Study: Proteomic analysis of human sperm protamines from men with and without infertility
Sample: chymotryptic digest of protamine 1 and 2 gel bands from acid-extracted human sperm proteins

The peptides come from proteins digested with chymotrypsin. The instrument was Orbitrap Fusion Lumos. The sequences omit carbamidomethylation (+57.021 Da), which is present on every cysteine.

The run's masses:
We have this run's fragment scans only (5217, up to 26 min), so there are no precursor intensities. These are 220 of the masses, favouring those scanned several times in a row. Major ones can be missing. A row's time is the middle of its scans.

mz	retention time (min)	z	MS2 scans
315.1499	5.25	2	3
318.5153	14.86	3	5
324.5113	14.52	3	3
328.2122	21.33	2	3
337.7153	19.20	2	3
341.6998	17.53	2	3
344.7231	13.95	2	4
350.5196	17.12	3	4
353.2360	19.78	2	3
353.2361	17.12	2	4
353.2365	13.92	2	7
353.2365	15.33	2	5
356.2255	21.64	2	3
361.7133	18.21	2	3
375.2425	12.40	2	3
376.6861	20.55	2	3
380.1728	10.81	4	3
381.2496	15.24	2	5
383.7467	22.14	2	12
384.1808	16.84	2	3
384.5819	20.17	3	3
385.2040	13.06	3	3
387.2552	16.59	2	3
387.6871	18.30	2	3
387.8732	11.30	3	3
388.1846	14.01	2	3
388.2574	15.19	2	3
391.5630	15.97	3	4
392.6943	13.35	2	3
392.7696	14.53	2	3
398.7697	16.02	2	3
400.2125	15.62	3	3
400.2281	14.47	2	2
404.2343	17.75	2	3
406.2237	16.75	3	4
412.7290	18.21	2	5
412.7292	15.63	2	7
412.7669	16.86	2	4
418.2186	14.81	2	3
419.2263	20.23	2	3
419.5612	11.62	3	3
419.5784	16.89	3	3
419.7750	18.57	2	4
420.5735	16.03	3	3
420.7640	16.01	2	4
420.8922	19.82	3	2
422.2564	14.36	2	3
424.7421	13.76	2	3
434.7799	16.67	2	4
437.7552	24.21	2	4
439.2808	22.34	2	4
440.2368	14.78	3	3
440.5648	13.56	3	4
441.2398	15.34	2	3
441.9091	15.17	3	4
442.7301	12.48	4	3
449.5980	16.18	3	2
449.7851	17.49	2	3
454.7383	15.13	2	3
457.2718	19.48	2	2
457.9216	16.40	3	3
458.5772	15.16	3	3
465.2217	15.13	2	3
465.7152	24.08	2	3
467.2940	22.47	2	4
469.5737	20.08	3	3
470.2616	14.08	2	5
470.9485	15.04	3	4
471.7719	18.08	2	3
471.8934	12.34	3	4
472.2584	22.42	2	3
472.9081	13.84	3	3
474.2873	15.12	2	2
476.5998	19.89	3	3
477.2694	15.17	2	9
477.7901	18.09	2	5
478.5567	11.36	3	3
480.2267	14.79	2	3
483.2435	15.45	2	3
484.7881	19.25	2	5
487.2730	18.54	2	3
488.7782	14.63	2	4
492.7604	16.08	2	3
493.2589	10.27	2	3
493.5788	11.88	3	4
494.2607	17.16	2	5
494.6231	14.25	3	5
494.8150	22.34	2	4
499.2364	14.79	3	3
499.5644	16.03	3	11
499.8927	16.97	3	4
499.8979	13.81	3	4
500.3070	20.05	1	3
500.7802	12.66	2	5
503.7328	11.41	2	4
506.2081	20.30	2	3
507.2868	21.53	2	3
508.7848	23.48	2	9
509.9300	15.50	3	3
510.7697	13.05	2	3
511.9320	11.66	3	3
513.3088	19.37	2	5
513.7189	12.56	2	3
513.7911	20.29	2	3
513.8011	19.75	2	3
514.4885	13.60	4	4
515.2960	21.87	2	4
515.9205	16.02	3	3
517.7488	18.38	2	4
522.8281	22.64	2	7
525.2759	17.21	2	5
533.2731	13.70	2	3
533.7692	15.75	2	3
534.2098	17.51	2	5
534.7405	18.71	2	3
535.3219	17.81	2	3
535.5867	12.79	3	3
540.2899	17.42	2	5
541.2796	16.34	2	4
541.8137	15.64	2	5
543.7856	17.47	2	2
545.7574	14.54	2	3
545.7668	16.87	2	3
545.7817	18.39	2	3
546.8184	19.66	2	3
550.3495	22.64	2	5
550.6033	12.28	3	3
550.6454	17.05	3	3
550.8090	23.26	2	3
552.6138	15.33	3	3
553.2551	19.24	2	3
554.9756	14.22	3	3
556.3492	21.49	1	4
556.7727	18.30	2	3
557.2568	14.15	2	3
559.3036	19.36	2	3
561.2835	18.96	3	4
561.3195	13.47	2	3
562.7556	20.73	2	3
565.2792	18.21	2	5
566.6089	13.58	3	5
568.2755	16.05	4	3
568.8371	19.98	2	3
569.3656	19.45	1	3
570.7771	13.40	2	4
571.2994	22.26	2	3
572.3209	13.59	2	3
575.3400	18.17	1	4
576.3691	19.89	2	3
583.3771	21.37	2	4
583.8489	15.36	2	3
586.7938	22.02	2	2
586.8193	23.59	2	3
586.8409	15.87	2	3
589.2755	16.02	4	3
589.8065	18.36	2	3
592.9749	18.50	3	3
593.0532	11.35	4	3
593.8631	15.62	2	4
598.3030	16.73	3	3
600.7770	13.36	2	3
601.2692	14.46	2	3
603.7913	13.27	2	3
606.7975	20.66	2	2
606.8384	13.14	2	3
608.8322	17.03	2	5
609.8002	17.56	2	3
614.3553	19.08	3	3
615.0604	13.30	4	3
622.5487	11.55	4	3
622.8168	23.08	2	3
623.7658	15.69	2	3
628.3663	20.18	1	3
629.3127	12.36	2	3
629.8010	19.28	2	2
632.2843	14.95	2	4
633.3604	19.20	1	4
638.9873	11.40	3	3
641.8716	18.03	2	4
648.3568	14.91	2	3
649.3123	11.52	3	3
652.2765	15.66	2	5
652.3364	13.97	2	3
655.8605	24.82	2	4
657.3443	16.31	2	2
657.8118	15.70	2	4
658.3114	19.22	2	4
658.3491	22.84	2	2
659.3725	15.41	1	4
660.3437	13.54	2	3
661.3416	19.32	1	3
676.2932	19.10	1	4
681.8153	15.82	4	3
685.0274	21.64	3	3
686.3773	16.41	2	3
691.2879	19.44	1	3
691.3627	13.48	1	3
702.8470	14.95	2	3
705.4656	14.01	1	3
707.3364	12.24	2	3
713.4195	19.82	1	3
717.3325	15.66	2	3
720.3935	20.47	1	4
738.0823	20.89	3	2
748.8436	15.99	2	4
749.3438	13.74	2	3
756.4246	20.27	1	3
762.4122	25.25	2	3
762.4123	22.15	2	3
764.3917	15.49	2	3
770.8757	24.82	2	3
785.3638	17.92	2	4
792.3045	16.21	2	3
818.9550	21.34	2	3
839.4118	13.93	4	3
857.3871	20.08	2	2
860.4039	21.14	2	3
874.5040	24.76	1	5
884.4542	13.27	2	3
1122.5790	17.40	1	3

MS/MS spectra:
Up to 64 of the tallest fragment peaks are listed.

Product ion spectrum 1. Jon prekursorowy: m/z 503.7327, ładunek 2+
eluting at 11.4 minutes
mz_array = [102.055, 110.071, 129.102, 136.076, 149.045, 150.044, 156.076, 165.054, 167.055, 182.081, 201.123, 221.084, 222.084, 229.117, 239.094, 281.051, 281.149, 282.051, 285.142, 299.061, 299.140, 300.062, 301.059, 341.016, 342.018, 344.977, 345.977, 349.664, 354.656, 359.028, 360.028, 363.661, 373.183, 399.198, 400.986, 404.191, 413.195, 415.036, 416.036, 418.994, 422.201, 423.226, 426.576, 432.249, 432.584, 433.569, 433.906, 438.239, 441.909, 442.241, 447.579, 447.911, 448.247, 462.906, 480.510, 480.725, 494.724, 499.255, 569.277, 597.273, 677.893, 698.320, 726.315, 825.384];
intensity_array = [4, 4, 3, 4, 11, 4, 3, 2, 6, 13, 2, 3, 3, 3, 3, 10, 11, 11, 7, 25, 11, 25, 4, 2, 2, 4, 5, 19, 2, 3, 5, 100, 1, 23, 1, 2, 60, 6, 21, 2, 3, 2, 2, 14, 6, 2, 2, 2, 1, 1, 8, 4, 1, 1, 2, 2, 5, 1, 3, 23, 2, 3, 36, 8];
Best hit: SERSHEVY
Posterior probability: 0.98
Protein: Protamine-2 (PRM2, P04554)
Peak annotations: 363.661 (b6++), 413.195 (b7++), 726.315 (b6), 597.273 (b5), 182.081 (y1), 281.149 (y2), 299.140 (b5++), 825.384 (b7), 494.724 (precursor-H2O++), 136.076 (Imm-Y), 110.071 (Imm-H), 102.055 (Imm-E), 229.117 (internal-EV), 569.277 (a5), 698.320 (a6), 201.123 (internal-EV-CO), 404.191 (b7-H2O++), 354.656 (b6-H2O++), 373.183 (b3)

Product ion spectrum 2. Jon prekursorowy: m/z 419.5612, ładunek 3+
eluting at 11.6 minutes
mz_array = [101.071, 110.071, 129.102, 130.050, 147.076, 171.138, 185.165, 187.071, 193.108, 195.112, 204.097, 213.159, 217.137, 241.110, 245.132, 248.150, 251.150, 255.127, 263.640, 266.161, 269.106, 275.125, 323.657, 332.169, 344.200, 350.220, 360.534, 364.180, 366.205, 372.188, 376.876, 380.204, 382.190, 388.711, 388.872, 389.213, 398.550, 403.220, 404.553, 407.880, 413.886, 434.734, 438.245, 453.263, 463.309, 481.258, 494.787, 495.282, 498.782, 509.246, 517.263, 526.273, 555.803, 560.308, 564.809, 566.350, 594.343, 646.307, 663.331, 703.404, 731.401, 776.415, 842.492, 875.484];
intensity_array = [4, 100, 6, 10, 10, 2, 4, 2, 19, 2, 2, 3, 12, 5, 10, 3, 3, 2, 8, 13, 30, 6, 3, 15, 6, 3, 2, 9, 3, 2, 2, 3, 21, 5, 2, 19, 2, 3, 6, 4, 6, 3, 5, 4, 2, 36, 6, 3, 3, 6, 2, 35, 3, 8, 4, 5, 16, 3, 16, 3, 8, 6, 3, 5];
Best hit: HMIVIHHKGGQ
Posterior probability: 0.99
Protein: Semenogelin-2 (SEMG2, Q02383)
Peak annotations: 110.071 (Imm-H), 481.258 (b4), 526.273 (y5), 269.106 (b2), 382.190 (b3), 389.213 (y4), 594.343 (b5), 663.331 (y6), 332.169 (y6++), 266.161 (internal-HK), 217.137 (internal-MI-CO), 147.076 (y1), 130.050 (y1-NH3), 245.132 (internal-MI), 364.180 (b3-H2O), 263.640 (y5++), 731.401 (b6), 560.308 (y10++), 776.415 (y7), 413.886 (precursor-NH3+++), 344.200 (internal-MIV), 509.246 (y5-NH3), 494.787 (y9++), 275.125 (internal-HH), 241.110 (a2), 566.350 (a5), 875.484 (y8), 388.711 (y7++), 438.245 (y8++), 185.165 (internal-IV-CO), 453.263 (a4), 101.071 (Imm-Q), 213.159 (internal-IV), 646.307 (y6-NH3), 555.803 (b10++), 380.204 (internal-HKGG), 703.404 (a6), 350.220 (internal-VIH), 323.657 (y6-NH3++), 434.734 (b7++), 498.782 (b8++), 403.220 (internal-HHK), 366.205 (b6++), 251.150 (internal-IH), 195.112 (y4++), 372.188 (y4-NH3), 187.071 (y2-NH3), 204.097 (y2), 255.127 (y5-NH3++)

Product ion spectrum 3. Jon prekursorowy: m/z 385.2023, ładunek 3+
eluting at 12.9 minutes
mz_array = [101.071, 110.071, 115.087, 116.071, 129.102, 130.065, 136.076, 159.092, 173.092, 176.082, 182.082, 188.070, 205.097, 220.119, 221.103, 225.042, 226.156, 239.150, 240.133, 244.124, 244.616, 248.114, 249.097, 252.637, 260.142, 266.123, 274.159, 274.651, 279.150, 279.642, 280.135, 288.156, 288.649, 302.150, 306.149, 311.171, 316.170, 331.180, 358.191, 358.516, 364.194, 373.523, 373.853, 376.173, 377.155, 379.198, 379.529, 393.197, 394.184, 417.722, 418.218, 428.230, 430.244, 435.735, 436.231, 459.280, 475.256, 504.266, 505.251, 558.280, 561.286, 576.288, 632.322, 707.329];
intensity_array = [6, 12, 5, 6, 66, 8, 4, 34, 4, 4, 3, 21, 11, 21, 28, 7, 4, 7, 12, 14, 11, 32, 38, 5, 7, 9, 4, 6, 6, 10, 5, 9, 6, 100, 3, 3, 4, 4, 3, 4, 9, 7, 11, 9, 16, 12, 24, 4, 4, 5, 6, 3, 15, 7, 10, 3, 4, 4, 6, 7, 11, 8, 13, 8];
Best hit: QHQKAMKPW
Posterior probability: 0.99
Protein: Alpha-S2-casein (CSN1S2, P02663, Bos taurus), a common contaminant
Peak annotations: 302.150 (y2), 249.097 (b2-NH3), 159.092 (Imm-W), 248.114 (b2-H2O), 379.529 (precursor-NH3+++), 377.155 (b3-NH3), 430.244 (y3), 632.322 (y5), 379.198 (precursor-H2O+++), 110.071 (Imm-H), 205.097 (y1), 561.286 (y4), 436.231 (y7-NH3++), 288.156 (b5-H2O++), 376.173 (b3-H2O), 266.123 (b2), 576.288 (b5-NH3), 707.329 (b6-NH3), 260.142 (internal-MK), 288.649 (b5-NH3++), 505.251 (b4-NH3), 101.071 (a1), 418.218 (b7-NH3++), 417.722 (b7-H2O++), 252.637 (b4-H2O++), 226.156 (internal-KP), 394.184 (b3), 331.180 (internal-KAM), 504.266 (b4-H2O), 475.256 (b8++), 428.230 (internal-AMKP)

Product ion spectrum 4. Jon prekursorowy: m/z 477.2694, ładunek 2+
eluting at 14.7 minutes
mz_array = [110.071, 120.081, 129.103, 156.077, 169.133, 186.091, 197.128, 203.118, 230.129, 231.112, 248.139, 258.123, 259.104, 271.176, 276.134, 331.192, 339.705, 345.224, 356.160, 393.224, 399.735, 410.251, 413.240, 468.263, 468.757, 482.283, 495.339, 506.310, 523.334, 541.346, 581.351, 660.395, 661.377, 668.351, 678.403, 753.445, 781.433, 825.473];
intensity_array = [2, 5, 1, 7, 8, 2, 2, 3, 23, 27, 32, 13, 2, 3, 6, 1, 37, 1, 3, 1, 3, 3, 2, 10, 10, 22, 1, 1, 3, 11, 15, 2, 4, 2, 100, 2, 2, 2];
Best hit: QFPVGRIH
Posterior probability: 0.99
Protein: Histone H2A type 1-A (H2AC1, Q96QV6) (or a close relative)
Peak annotations: 678.403 (y6), 339.705 (y6++), 248.139 (a2), 482.283 (y4), 581.351 (y5), 258.123 (b2-H2O), 468.757 (precursor-NH3++), 468.263 (precursor-H2O++), 169.133 (internal-PV-CO), 156.077 (y1), 276.134 (b2), 120.081 (Imm-F), 661.377 (y6-NH3), 410.251 (internal-PVGR), 523.334 (internal-PVGRI), 356.160 (b3-NH3), 399.735 (b7++), 110.071 (Imm-H), 668.351 (b6-NH3), 413.240 (y7++), 197.128 (internal-PV), 781.433 (b7-NH3), 259.104 (b2-NH3), 825.473 (y7), 331.192 (y6-NH3++)

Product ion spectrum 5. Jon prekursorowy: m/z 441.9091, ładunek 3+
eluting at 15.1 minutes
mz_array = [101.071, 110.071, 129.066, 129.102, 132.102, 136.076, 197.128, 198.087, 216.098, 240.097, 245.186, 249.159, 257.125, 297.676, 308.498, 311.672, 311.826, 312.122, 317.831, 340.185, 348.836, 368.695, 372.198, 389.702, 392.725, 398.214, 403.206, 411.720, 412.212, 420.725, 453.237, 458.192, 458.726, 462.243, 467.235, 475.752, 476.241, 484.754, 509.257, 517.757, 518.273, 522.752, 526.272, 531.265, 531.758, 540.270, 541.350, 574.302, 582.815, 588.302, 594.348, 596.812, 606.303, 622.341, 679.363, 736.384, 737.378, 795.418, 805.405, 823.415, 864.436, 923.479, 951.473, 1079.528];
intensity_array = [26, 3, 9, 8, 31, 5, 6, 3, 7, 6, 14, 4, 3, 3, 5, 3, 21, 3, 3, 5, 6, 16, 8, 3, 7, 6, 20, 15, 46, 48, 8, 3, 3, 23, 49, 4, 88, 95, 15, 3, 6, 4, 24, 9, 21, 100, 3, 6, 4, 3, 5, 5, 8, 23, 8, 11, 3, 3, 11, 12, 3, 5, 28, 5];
Best hit: SQRHLGGSQQLL
Posterior probability: 0.99
Protein: Semenogelin-1 (SEMG1, P04279)
Peak annotations: 540.270 (b10++), 476.241 (b9++), 467.235 (b9-H2O++), 412.212 (b8++), 132.102 (y1), 951.473 (b9), 101.071 (Imm-Q), 622.341 (b5), 531.758 (b10-NH3++), 403.206 (b8-H2O++), 368.695 (b7++), 509.257 (b4), 245.186 (y2), 823.415 (b8), 736.384 (b7), 805.405 (b8-H2O), 531.265 (b10-H2O++), 679.363 (b6), 372.198 (b3), 216.098 (b2), 923.479 (a9), 340.185 (b6++), 1079.528 (b10), 596.812 (b11++), 594.348 (a5), 257.125 (internal-QQ), 311.672 (b5++), 588.302 (b11-NH3++), 110.071 (Imm-H), 198.087 (b2-H2O), 795.418 (a8)

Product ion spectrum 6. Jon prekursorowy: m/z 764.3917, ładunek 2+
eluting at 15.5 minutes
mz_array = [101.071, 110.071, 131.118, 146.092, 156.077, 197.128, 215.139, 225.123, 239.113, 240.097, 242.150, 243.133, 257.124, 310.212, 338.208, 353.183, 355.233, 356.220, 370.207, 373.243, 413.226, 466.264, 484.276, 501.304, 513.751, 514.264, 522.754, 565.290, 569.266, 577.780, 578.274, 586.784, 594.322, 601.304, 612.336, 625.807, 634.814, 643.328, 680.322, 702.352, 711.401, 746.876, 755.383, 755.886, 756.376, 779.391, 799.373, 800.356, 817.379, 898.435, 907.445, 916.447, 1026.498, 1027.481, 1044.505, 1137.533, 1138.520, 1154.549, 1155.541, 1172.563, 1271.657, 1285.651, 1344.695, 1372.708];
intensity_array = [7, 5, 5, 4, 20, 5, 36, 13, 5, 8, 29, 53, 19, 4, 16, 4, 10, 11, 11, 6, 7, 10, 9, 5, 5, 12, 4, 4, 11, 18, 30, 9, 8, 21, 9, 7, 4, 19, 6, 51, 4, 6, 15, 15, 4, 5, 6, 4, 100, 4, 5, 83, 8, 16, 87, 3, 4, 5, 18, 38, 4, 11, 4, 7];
Best hit: ELLQQVDTSTRTH
Posterior probability: 0.99
Protein: Keratin, type II cytoskeletal 1 (KRT1, P04264) (or a close relative), a common contaminant
Peak annotations: 817.379 (y7), 1044.505 (y9), 916.447 (y8), 243.133 (b2), 702.352 (y6), 1172.563 (y10), 215.139 (a2), 578.274 (y10-NH3++), 242.150 (internal-LQ), 601.304 (y5), 156.077 (y1), 257.124 (y2), 643.328 (y11++), 1155.541 (y10-NH3), 577.780 (y10-H2O++), 1027.481 (y9-NH3), 338.208 (b3-H2O), 755.886 (precursor-H2O++ M+1), 755.383 (precursor-H2O++), 225.123 (b2-H2O), 356.220 (b3), 370.207 (internal-LQQ), 1285.651 (y11), 466.264 (b4-H2O), 355.233 (internal-LLQ), 484.276 (b4), 612.336 (b5), 586.784 (y10++), 594.322 (b5-H2O), 1026.498 (y9-H2O), 101.071 (Imm-Q), 413.226 (y3), 1372.708 (b12), 799.373 (y7-H2O), 110.071 (Imm-H), 1154.549 (y10-H2O), 239.113 (y2-H2O), 513.751 (y9-H2O++), 898.435 (y8-H2O), 800.356 (y7-NH3), 634.814 (y11-NH3++), 522.754 (y9++), 1271.657 (b11), 711.401 (b6)

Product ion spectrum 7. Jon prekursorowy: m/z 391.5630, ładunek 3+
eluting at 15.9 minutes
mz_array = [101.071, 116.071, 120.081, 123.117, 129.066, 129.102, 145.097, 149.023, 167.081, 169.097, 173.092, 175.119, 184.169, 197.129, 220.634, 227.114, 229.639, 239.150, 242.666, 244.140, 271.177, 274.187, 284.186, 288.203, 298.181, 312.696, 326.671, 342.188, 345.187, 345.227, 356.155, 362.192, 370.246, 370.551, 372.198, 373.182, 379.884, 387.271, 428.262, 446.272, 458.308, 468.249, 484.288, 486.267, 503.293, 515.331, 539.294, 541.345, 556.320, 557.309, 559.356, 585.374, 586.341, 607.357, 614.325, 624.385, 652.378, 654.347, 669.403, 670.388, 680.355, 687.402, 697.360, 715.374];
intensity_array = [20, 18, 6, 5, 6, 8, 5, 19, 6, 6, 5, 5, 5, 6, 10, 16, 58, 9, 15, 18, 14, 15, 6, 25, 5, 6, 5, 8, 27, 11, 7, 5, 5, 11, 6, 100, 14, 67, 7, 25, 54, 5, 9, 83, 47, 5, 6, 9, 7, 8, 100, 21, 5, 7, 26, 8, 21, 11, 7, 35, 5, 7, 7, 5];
Best hit: SREIQTAVRL
Posterior probability: 0.99
Protein: Histone H2B type 1-A (H2BC1, Q96A08) (or a close relative)
Peak annotations: 559.356 (y5), 373.182 (b3), 486.267 (b4), 387.271 (y3), 458.308 (y4), 670.388 (y6-NH3), 345.187 (a3), 614.325 (b5), 288.203 (y2), 101.071 (Imm-Q), 244.140 (b2), 227.114 (b2-NH3), 271.177 (y2-NH3), 541.345 (y5-H2O), 356.155 (b3-NH3), 697.360 (b6-H2O), 669.403 (y6-H2O), 428.262 (internal-TAVR), 145.097 (internal-TA-CO), 715.374 (b6), 173.092 (internal-TA), 370.246 (y3-NH3)

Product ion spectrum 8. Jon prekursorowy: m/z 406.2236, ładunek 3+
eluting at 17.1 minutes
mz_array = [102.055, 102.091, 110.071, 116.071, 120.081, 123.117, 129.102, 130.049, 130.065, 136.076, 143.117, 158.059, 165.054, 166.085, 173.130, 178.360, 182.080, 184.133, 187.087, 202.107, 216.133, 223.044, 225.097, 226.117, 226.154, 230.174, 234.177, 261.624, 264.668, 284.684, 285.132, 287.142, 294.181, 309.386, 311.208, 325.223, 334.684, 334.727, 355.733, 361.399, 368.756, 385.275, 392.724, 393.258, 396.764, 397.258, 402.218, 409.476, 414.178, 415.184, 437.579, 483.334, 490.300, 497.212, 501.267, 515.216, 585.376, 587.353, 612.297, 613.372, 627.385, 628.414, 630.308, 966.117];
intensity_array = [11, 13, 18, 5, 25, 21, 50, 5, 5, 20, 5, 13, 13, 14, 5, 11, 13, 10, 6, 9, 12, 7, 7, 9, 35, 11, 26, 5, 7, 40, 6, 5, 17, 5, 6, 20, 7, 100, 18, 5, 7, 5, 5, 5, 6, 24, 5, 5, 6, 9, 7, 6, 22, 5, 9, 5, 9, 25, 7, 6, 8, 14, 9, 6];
Best hit: SKIGDEPPKVF
Posterior probability: 0.99
Protein: Myeloid leukemia factor 1 (MLF1, P58340)
Peak annotations: 120.081 (Imm-F), 587.353 (y5), 490.300 (y4), 294.181 (y5++), 166.085 (y1), 216.133 (b2), 102.055 (Imm-E), 501.267 (b5), 630.308 (b6), 612.297 (b6-H2O), 311.208 (b3-H2O)

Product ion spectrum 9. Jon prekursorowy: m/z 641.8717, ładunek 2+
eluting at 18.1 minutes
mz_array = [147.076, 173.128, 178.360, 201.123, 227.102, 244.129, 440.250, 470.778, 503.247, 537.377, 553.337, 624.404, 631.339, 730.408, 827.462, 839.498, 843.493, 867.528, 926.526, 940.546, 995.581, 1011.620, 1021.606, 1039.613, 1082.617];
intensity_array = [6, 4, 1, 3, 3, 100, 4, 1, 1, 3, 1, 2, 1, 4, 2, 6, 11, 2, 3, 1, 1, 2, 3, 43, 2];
Best hit: SLSQSKVLPVPQ
Posterior probability: 0.99
Protein: Beta-casein (CSN2, P02666, Bos taurus), a common contaminant
Peak annotations: 244.129 (y2), 1039.613 (b10), 843.493 (b8), 147.076 (y1), 730.408 (b7), 440.250 (y4), 173.128 (a2), 227.102 (y2-NH3), 1021.606 (b10-H2O), 201.123 (b2), 1082.617 (y10), 1011.620 (a10), 867.528 (y8), 631.339 (b6), 940.546 (b9), 995.581 (y9), 470.778 (b9++), 553.337 (y5), 503.247 (b5)

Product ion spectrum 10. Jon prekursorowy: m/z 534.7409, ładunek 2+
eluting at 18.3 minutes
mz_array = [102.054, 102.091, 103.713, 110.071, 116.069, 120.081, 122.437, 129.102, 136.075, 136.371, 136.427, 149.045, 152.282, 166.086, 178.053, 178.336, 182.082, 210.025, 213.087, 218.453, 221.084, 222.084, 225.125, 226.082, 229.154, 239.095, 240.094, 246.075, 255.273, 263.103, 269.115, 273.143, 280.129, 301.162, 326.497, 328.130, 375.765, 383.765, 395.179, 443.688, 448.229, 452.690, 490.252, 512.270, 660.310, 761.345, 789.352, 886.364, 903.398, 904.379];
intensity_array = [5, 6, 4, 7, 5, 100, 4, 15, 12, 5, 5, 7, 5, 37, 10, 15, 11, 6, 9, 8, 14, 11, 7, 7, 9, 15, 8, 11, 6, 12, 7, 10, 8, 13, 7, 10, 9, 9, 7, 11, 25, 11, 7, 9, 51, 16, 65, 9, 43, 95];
Best hit: GSRFPDENF
Posterior probability: 0.99
Protein: Peptidyl-prolyl cis-trans isomerase F, mitochondrial (PPIF, P30405)
Peak annotations: 120.081 (Imm-F), 789.352 (b7), 660.310 (b6), 903.398 (b8), 166.086 (y1), 448.229 (b4), 301.162 (b3), 263.103 (y2-NH3), 443.688 (b8-NH3++), 273.143 (b5++), 213.087 (internal-PD), 886.364 (b8-NH3), 280.129 (y2), 395.179 (b7++), 102.054 (Imm-E)

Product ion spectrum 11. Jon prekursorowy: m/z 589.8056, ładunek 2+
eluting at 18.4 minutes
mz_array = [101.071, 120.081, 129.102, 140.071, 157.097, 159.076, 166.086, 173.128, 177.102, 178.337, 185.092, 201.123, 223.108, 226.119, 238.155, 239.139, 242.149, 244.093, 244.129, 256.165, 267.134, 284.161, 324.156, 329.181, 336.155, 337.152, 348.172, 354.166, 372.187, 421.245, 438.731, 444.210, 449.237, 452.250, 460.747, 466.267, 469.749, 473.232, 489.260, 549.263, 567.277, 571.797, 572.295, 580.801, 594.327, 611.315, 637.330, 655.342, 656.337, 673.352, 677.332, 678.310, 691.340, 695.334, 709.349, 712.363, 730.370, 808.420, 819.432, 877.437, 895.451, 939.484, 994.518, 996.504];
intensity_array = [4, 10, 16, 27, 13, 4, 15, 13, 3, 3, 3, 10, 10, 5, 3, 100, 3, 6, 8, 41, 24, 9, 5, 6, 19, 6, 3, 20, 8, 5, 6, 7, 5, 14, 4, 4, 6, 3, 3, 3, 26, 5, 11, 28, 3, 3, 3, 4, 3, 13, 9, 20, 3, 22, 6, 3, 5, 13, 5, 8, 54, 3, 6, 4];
Best hit: PSVAPSSTGKTF
Posterior probability: 0.65
Protein: NADH dehydrogenase [ubiquinone] 1 alpha subcomplex assembly factor 2 (NDUFAF2, Q8N183), if the peptide is right
Peak annotations: 895.451 (y9), 256.165 (a3), 580.801 (precursor-H2O++), 267.134 (y2), 166.086 (y1), 452.250 (b5), 157.097 (a2), 120.081 (Imm-F), 284.161 (b3), 877.437 (y9-H2O), 709.349 (b8-H2O), 994.518 (y10), 996.504 (b11-NH3), 185.092 (b2)

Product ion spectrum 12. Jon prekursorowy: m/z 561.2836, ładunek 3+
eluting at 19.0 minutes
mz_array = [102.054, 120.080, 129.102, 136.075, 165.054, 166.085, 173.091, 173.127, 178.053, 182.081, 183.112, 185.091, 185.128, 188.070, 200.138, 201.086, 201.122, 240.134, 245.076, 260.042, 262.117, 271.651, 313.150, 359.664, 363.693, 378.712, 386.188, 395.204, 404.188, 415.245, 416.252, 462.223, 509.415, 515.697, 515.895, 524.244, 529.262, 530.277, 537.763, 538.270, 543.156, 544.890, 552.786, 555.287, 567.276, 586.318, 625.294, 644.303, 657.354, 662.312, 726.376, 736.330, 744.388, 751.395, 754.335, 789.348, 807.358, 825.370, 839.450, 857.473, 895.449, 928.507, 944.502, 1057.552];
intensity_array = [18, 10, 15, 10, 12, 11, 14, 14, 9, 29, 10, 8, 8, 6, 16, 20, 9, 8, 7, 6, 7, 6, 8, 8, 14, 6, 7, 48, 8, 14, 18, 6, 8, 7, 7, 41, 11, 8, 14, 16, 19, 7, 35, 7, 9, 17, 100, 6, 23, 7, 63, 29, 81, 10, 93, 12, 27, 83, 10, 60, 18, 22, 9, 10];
Best hit: KQSLEASLAETEGRY
Posterior probability: 0.99
Protein: Keratin, type I cytoskeletal 10 (KRT10, P13645) (or a close relative), a common contaminant
Peak annotations: 625.294 (y5), 754.335 (y6), 825.370 (y7), 744.388 (b7), 726.376 (b7-H2O), 857.473 (b8), 395.204 (y3), 524.244 (y4), 182.081 (y1), 736.330 (y6-H2O), 807.358 (y7-H2O), 657.354 (b6), 928.507 (b9), 201.086 (internal-EA), 102.054 (Imm-E), 586.318 (b5), 363.693 (b7-H2O++), 173.091 (internal-EA-CO), 173.127 (internal-SL-CO), 136.075 (Imm-Y), 1057.552 (b10), 183.112 (internal-SL-H2O), 120.080 (b2-H2O++), 201.122 (internal-SL), 313.150 (y5++), 185.128 (internal-LA), 240.134 (b2-NH3), 404.188 (y7-H2O++)

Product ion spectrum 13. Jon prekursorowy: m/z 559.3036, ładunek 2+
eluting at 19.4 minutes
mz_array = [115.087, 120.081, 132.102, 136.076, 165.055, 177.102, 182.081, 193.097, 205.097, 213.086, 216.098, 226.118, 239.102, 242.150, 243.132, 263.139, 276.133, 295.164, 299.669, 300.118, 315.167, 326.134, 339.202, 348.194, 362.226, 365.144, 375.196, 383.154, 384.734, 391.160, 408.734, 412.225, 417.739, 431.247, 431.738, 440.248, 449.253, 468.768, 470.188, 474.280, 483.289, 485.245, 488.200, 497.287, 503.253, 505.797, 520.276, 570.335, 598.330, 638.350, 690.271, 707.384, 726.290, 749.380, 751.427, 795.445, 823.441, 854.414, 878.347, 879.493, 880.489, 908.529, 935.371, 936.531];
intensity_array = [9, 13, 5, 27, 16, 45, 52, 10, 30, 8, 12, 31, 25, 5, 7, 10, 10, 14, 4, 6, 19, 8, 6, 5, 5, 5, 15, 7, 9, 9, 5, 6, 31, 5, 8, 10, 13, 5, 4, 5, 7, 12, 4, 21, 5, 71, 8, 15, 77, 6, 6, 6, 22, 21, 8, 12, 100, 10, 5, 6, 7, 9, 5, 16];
Best hit: RAEQLPQIY
Posterior probability: 0.99
Protein: Zona pellucida-binding protein 1 (ZPBP, Q9BS86)
Peak annotations: 823.441 (b7), 598.330 (b5), 182.081 (y1), 136.076 (Imm-Y), 936.531 (b8), 570.335 (a5), 295.164 (y2), 485.245 (b4), 795.445 (a7), 908.529 (a8), 520.276 (y4), 412.225 (b7++), 339.202 (internal-QLP), 468.768 (b8++), 348.194 (b6++), 503.253 (y4-NH3), 299.669 (b5++)

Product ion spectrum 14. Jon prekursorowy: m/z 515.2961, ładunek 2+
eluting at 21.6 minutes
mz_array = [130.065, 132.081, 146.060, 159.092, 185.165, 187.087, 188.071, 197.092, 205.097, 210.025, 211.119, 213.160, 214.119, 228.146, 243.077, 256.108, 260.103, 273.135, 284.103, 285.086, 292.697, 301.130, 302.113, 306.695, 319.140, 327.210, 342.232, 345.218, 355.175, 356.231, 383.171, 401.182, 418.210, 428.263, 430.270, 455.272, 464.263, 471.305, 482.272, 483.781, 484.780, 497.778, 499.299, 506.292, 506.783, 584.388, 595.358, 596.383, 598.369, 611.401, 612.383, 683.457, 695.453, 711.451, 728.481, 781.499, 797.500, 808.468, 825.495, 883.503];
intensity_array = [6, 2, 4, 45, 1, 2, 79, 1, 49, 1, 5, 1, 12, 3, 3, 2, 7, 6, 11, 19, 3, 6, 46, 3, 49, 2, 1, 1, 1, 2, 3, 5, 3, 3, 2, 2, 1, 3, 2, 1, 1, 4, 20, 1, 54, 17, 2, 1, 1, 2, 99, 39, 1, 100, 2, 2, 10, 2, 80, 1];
Best hit: ARVTALVNW
Posterior probability: 0.99
Protein: Chymotrypsinogen A (P00766, Bos taurus), a common contaminant
Peak annotations: 711.451 (b7), 612.383 (b6), 825.495 (b8), 506.783 (precursor-NH3++), 205.097 (y1), 319.140 (y2), 302.113 (y2-NH3), 159.092 (Imm-W), 683.457 (a7), 499.299 (b5), 584.388 (a6), 214.119 (internal-VN), 797.500 (a8), 301.130 (y2-H2O), 401.182 (y3-NH3), 211.119 (b2-NH3), 428.263 (b4), 471.305 (a5), 306.695 (b6++), 228.146 (b2), 418.210 (y3), 187.087 (y1-H2O), 808.468 (b8-NH3), 595.358 (b6-NH3), 356.231 (b7++), 482.272 (b5-NH3), 506.292 (precursor-H2O++), 185.165 (internal-LV-CO), 213.160 (internal-LV)

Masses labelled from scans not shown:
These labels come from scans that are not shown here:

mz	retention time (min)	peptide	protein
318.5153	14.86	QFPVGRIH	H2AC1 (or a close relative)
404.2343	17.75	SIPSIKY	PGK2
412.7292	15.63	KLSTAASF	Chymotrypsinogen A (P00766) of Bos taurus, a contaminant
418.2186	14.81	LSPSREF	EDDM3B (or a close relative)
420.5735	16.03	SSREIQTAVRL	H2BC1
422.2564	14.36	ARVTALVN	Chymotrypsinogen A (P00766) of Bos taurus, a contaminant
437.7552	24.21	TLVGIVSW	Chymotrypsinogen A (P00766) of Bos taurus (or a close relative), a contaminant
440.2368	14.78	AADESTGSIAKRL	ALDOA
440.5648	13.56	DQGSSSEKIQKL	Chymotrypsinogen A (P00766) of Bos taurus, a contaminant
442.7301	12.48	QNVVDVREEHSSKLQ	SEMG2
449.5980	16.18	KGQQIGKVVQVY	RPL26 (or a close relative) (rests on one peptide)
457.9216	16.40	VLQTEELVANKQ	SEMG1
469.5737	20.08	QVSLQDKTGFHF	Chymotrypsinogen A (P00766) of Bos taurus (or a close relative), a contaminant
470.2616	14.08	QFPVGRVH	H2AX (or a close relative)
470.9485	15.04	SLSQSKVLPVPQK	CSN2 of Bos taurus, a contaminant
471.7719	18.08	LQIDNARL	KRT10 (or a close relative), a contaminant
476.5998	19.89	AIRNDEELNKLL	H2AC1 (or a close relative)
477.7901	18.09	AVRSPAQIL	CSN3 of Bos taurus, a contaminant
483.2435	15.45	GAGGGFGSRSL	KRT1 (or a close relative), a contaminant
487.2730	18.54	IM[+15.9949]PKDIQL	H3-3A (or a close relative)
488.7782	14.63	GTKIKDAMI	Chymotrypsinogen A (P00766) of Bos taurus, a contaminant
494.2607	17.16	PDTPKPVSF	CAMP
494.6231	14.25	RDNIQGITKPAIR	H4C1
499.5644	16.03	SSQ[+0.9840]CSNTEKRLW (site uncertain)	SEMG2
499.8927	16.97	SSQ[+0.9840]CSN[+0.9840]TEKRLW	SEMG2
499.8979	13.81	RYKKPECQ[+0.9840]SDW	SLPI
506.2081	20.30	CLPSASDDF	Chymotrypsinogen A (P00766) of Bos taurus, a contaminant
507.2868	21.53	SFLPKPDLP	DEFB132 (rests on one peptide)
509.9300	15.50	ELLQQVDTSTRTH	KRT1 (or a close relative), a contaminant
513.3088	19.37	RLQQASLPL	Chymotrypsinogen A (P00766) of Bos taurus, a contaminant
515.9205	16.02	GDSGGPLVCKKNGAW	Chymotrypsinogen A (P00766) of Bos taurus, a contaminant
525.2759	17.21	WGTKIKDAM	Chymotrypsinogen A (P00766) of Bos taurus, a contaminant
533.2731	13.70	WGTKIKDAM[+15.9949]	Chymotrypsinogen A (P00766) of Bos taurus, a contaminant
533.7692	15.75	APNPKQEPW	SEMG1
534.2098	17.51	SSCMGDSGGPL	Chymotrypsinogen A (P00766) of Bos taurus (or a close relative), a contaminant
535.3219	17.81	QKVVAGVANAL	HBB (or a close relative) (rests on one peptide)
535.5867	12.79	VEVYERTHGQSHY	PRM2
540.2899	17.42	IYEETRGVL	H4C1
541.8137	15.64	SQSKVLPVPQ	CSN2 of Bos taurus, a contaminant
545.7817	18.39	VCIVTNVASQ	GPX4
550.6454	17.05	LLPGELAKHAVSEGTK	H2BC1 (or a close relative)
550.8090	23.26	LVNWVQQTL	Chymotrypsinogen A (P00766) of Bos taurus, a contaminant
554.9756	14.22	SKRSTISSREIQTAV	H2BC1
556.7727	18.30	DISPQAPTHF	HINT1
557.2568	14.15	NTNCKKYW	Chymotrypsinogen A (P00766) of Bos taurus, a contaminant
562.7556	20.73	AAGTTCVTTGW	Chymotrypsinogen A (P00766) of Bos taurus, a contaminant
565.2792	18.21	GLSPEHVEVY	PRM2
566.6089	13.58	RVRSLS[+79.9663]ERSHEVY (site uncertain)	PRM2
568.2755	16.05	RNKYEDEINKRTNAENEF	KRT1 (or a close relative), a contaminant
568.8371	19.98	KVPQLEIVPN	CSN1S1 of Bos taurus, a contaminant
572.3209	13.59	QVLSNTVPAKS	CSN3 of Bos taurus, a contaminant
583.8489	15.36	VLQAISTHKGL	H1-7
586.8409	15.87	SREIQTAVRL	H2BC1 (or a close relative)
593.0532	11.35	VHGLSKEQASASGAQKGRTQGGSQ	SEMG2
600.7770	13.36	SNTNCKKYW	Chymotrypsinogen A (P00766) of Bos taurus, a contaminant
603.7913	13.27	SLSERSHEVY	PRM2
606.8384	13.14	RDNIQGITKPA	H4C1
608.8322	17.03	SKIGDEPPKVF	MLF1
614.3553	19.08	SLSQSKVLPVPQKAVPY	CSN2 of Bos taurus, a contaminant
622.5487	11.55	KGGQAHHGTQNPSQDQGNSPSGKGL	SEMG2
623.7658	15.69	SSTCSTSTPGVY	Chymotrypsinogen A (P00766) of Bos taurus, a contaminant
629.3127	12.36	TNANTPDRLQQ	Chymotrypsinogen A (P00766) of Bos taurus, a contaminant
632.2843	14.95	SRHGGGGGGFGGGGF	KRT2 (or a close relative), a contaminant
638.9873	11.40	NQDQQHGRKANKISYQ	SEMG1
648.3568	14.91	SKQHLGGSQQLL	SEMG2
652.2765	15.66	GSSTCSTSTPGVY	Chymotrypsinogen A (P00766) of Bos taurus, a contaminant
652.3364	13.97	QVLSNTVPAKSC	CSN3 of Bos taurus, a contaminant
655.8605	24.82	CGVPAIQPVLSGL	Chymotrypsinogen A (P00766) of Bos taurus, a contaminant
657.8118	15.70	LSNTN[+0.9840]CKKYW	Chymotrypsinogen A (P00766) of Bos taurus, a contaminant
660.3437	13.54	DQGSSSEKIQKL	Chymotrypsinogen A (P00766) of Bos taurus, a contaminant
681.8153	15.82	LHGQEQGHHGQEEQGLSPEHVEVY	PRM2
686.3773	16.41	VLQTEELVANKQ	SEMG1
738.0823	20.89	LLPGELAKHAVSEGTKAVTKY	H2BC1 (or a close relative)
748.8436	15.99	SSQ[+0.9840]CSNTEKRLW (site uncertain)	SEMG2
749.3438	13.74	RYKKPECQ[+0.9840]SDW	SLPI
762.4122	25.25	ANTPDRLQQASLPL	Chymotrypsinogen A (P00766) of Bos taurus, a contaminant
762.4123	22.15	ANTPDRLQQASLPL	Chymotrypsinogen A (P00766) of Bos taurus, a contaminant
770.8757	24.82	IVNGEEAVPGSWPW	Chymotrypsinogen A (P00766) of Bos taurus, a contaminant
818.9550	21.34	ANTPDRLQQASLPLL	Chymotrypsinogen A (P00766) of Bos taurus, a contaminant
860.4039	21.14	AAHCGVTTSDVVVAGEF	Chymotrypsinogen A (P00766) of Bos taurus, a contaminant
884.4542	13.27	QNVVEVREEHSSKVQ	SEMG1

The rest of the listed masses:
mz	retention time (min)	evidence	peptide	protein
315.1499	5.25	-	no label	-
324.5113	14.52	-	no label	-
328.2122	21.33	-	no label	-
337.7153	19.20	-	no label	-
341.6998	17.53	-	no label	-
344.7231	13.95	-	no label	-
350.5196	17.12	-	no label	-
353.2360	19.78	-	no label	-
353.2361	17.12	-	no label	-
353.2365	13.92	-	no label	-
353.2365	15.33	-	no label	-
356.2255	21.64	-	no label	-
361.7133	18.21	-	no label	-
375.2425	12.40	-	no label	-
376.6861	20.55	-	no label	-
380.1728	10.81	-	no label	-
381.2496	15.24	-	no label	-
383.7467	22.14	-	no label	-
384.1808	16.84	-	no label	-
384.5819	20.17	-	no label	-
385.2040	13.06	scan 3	QHQKAMKPW	CSN1S2 of Bos taurus, a contaminant
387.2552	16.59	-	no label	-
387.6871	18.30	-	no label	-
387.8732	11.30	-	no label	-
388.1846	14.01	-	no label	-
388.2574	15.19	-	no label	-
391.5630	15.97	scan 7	SREIQTAVRL	H2BC1 (or a close relative)
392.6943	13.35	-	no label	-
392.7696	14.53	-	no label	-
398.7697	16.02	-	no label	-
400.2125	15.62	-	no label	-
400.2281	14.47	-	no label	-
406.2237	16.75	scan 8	SKIGDEPPKVF	MLF1
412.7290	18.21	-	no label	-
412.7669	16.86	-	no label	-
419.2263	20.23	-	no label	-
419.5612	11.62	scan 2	HMIVIHHKGGQ	SEMG2
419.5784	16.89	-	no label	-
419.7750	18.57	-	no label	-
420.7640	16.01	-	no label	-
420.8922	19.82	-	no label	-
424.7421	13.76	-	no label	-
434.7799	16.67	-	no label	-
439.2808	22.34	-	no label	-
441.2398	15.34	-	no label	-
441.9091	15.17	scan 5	SQRHLGGSQQLL	SEMG1
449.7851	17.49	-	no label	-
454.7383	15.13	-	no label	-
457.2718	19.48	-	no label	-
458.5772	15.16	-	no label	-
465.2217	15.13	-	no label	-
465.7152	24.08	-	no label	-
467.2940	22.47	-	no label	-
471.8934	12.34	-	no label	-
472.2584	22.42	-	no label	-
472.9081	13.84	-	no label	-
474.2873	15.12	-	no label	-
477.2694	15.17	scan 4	QFPVGRIH	H2AC1 (or a close relative)
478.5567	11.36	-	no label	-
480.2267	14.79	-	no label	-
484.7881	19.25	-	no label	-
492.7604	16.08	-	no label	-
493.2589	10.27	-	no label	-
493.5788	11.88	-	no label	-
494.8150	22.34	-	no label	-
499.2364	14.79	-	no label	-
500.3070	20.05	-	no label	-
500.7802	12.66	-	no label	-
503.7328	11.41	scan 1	SERSHEVY	PRM2
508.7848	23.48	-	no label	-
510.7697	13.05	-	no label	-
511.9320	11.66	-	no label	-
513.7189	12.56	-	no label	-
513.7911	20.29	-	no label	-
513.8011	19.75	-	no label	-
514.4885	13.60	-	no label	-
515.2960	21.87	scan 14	ARVTALVNW	Chymotrypsinogen A (P00766) of Bos taurus, a contaminant
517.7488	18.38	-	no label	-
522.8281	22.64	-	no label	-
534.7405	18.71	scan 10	GSRFPDENF	PPIF
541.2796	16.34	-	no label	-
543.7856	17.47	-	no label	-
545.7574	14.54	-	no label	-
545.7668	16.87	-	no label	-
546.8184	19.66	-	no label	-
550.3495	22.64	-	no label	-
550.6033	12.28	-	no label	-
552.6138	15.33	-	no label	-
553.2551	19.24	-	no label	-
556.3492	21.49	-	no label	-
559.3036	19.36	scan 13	RAEQLPQIY	ZPBP
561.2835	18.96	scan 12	KQSLEASLAETEGRY	KRT10 (or a close relative), a contaminant
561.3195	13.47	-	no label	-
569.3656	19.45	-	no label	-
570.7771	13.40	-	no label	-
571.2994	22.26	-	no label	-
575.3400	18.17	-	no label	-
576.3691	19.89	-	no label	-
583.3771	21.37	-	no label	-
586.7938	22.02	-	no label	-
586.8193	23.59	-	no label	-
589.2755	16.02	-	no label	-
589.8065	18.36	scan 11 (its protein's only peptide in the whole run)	PSVAPSSTGKTF (uncertain)	NDUFAF2, if the peptide is right (rests on one peptide)
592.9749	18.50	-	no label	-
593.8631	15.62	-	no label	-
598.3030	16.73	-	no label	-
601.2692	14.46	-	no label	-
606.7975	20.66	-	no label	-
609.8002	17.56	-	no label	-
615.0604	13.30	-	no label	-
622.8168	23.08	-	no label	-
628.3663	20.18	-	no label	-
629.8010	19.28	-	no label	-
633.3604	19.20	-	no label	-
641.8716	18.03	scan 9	SLSQSKVLPVPQ	CSN2 of Bos taurus, a contaminant
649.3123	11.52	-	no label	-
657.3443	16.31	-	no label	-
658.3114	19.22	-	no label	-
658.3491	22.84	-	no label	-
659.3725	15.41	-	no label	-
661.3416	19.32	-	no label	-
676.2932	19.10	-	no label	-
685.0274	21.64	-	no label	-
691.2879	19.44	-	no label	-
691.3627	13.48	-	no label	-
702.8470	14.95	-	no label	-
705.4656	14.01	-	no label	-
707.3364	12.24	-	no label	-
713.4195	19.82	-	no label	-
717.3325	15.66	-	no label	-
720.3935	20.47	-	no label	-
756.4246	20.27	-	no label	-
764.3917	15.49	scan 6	ELLQQVDTSTRTH	KRT1 (or a close relative), a contaminant
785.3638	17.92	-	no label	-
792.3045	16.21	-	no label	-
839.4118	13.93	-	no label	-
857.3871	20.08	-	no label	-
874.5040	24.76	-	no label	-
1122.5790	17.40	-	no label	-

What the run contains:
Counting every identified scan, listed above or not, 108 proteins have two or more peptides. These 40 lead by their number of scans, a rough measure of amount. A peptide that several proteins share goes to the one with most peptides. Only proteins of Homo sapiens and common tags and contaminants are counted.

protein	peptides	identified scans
Chymotrypsinogen A (P00766, Bos taurus), a common contaminant	121	256
Semenogelin-2 (SEMG2, Q02383)	65	195
Semenogelin-1 (SEMG1, P04279)	72	154
Histone H2B type 1-A (H2BC1, Q96A08)	40	82
Protamine-2 (PRM2, P04554)	30	75
Keratin, type I cytoskeletal 10 (KRT10, P13645), a common contaminant	36	53
Keratin, type II cytoskeletal 1 (KRT1, P04264), a common contaminant	33	50
A-kinase anchor protein 4 (AKAP4, Q5JQC9)	26	47
Kappa-casein (CSN3, P02668, Bos taurus), a common contaminant	23	39
Alpha-S2-casein (CSN1S2, P02663, Bos taurus), a common contaminant	22	37
Beta-casein (CSN2, P02666, Bos taurus), a common contaminant	17	35
Histone H4 (H4C1, P62805)	12	30
Histone H2A type 1-A (H2AC1, Q96QV6)	13	29
Beta-lactoglobulin (LGB, P02754, Bos taurus), a common contaminant	17	27
Cathelicidin antimicrobial peptide (CAMP, P49913)	13	27
Histone H3.3 (H3-3A, P84243) (or a close relative)	12	17
Calcium-binding tyrosine phosphorylation-regulated protein (CABYR, O75952)	11	16
Alpha-S1-casein (CSN1S1, P02662, Bos taurus), a common contaminant	11	15
Keratin, type II cytoskeletal 2 epidermal (KRT2, P35908), a common contaminant	10	14
Adenosine 5'-monophosphoramidase HINT1 (HINT1, P49773)	9	14
Keratin, type I cytoskeletal 9 (KRT9, P35527), a common contaminant	11	12
Peptidyl-prolyl cis-trans isomerase A (PPIA, P62937)	10	12
Fructose-bisphosphate aldolase A (ALDOA, P04075)	8	12
Alpha-lactalbumin (LALBA, P00711, Bos taurus), a common contaminant	8	12
Myeloid leukemia factor 1 (MLF1, P58340)	4	12
A-kinase anchor protein 3 (AKAP3, O75969)	7	11
Heat shock protein beta-1 (HSPB1, P04792)	5	10
Histone H2AX (H2AX, P16104) (or a close relative)	3	10
Cytochrome c oxidase subunit 5A, mitochondrial (COX5A, P20674)	6	9
Testis-specific H1 histone (H1-7, Q75WM6)	5	9
Ferritin, mitochondrial (FTMT, Q8N4E7)	5	9
Isoaspartyl peptidase/L-asparaginase (ASRGL1, Q7L266)	6	8
Protein S100-A9 (S100A9, P06702)	5	8
Antileukoproteinase (SLPI, P03973)	3	8
Phosphatidylethanolamine-binding protein 1 (PEBP1, P30086)	6	7
Elongation factor 1-alpha 1 (EEF1A1, P68104) (or a close relative)	6	7
Neutrophil gelatinase-associated lipocalin (LCN2, P80188)	6	7
Ciliary microtubule inner protein 2C (CIMIP2C, A6NJV1)	6	7
Phosphoglycerate kinase 2 (PGK2, P07205)	5	7
Cytochrome c oxidase subunit 5B, mitochondrial (COX5B, P10606)	5	7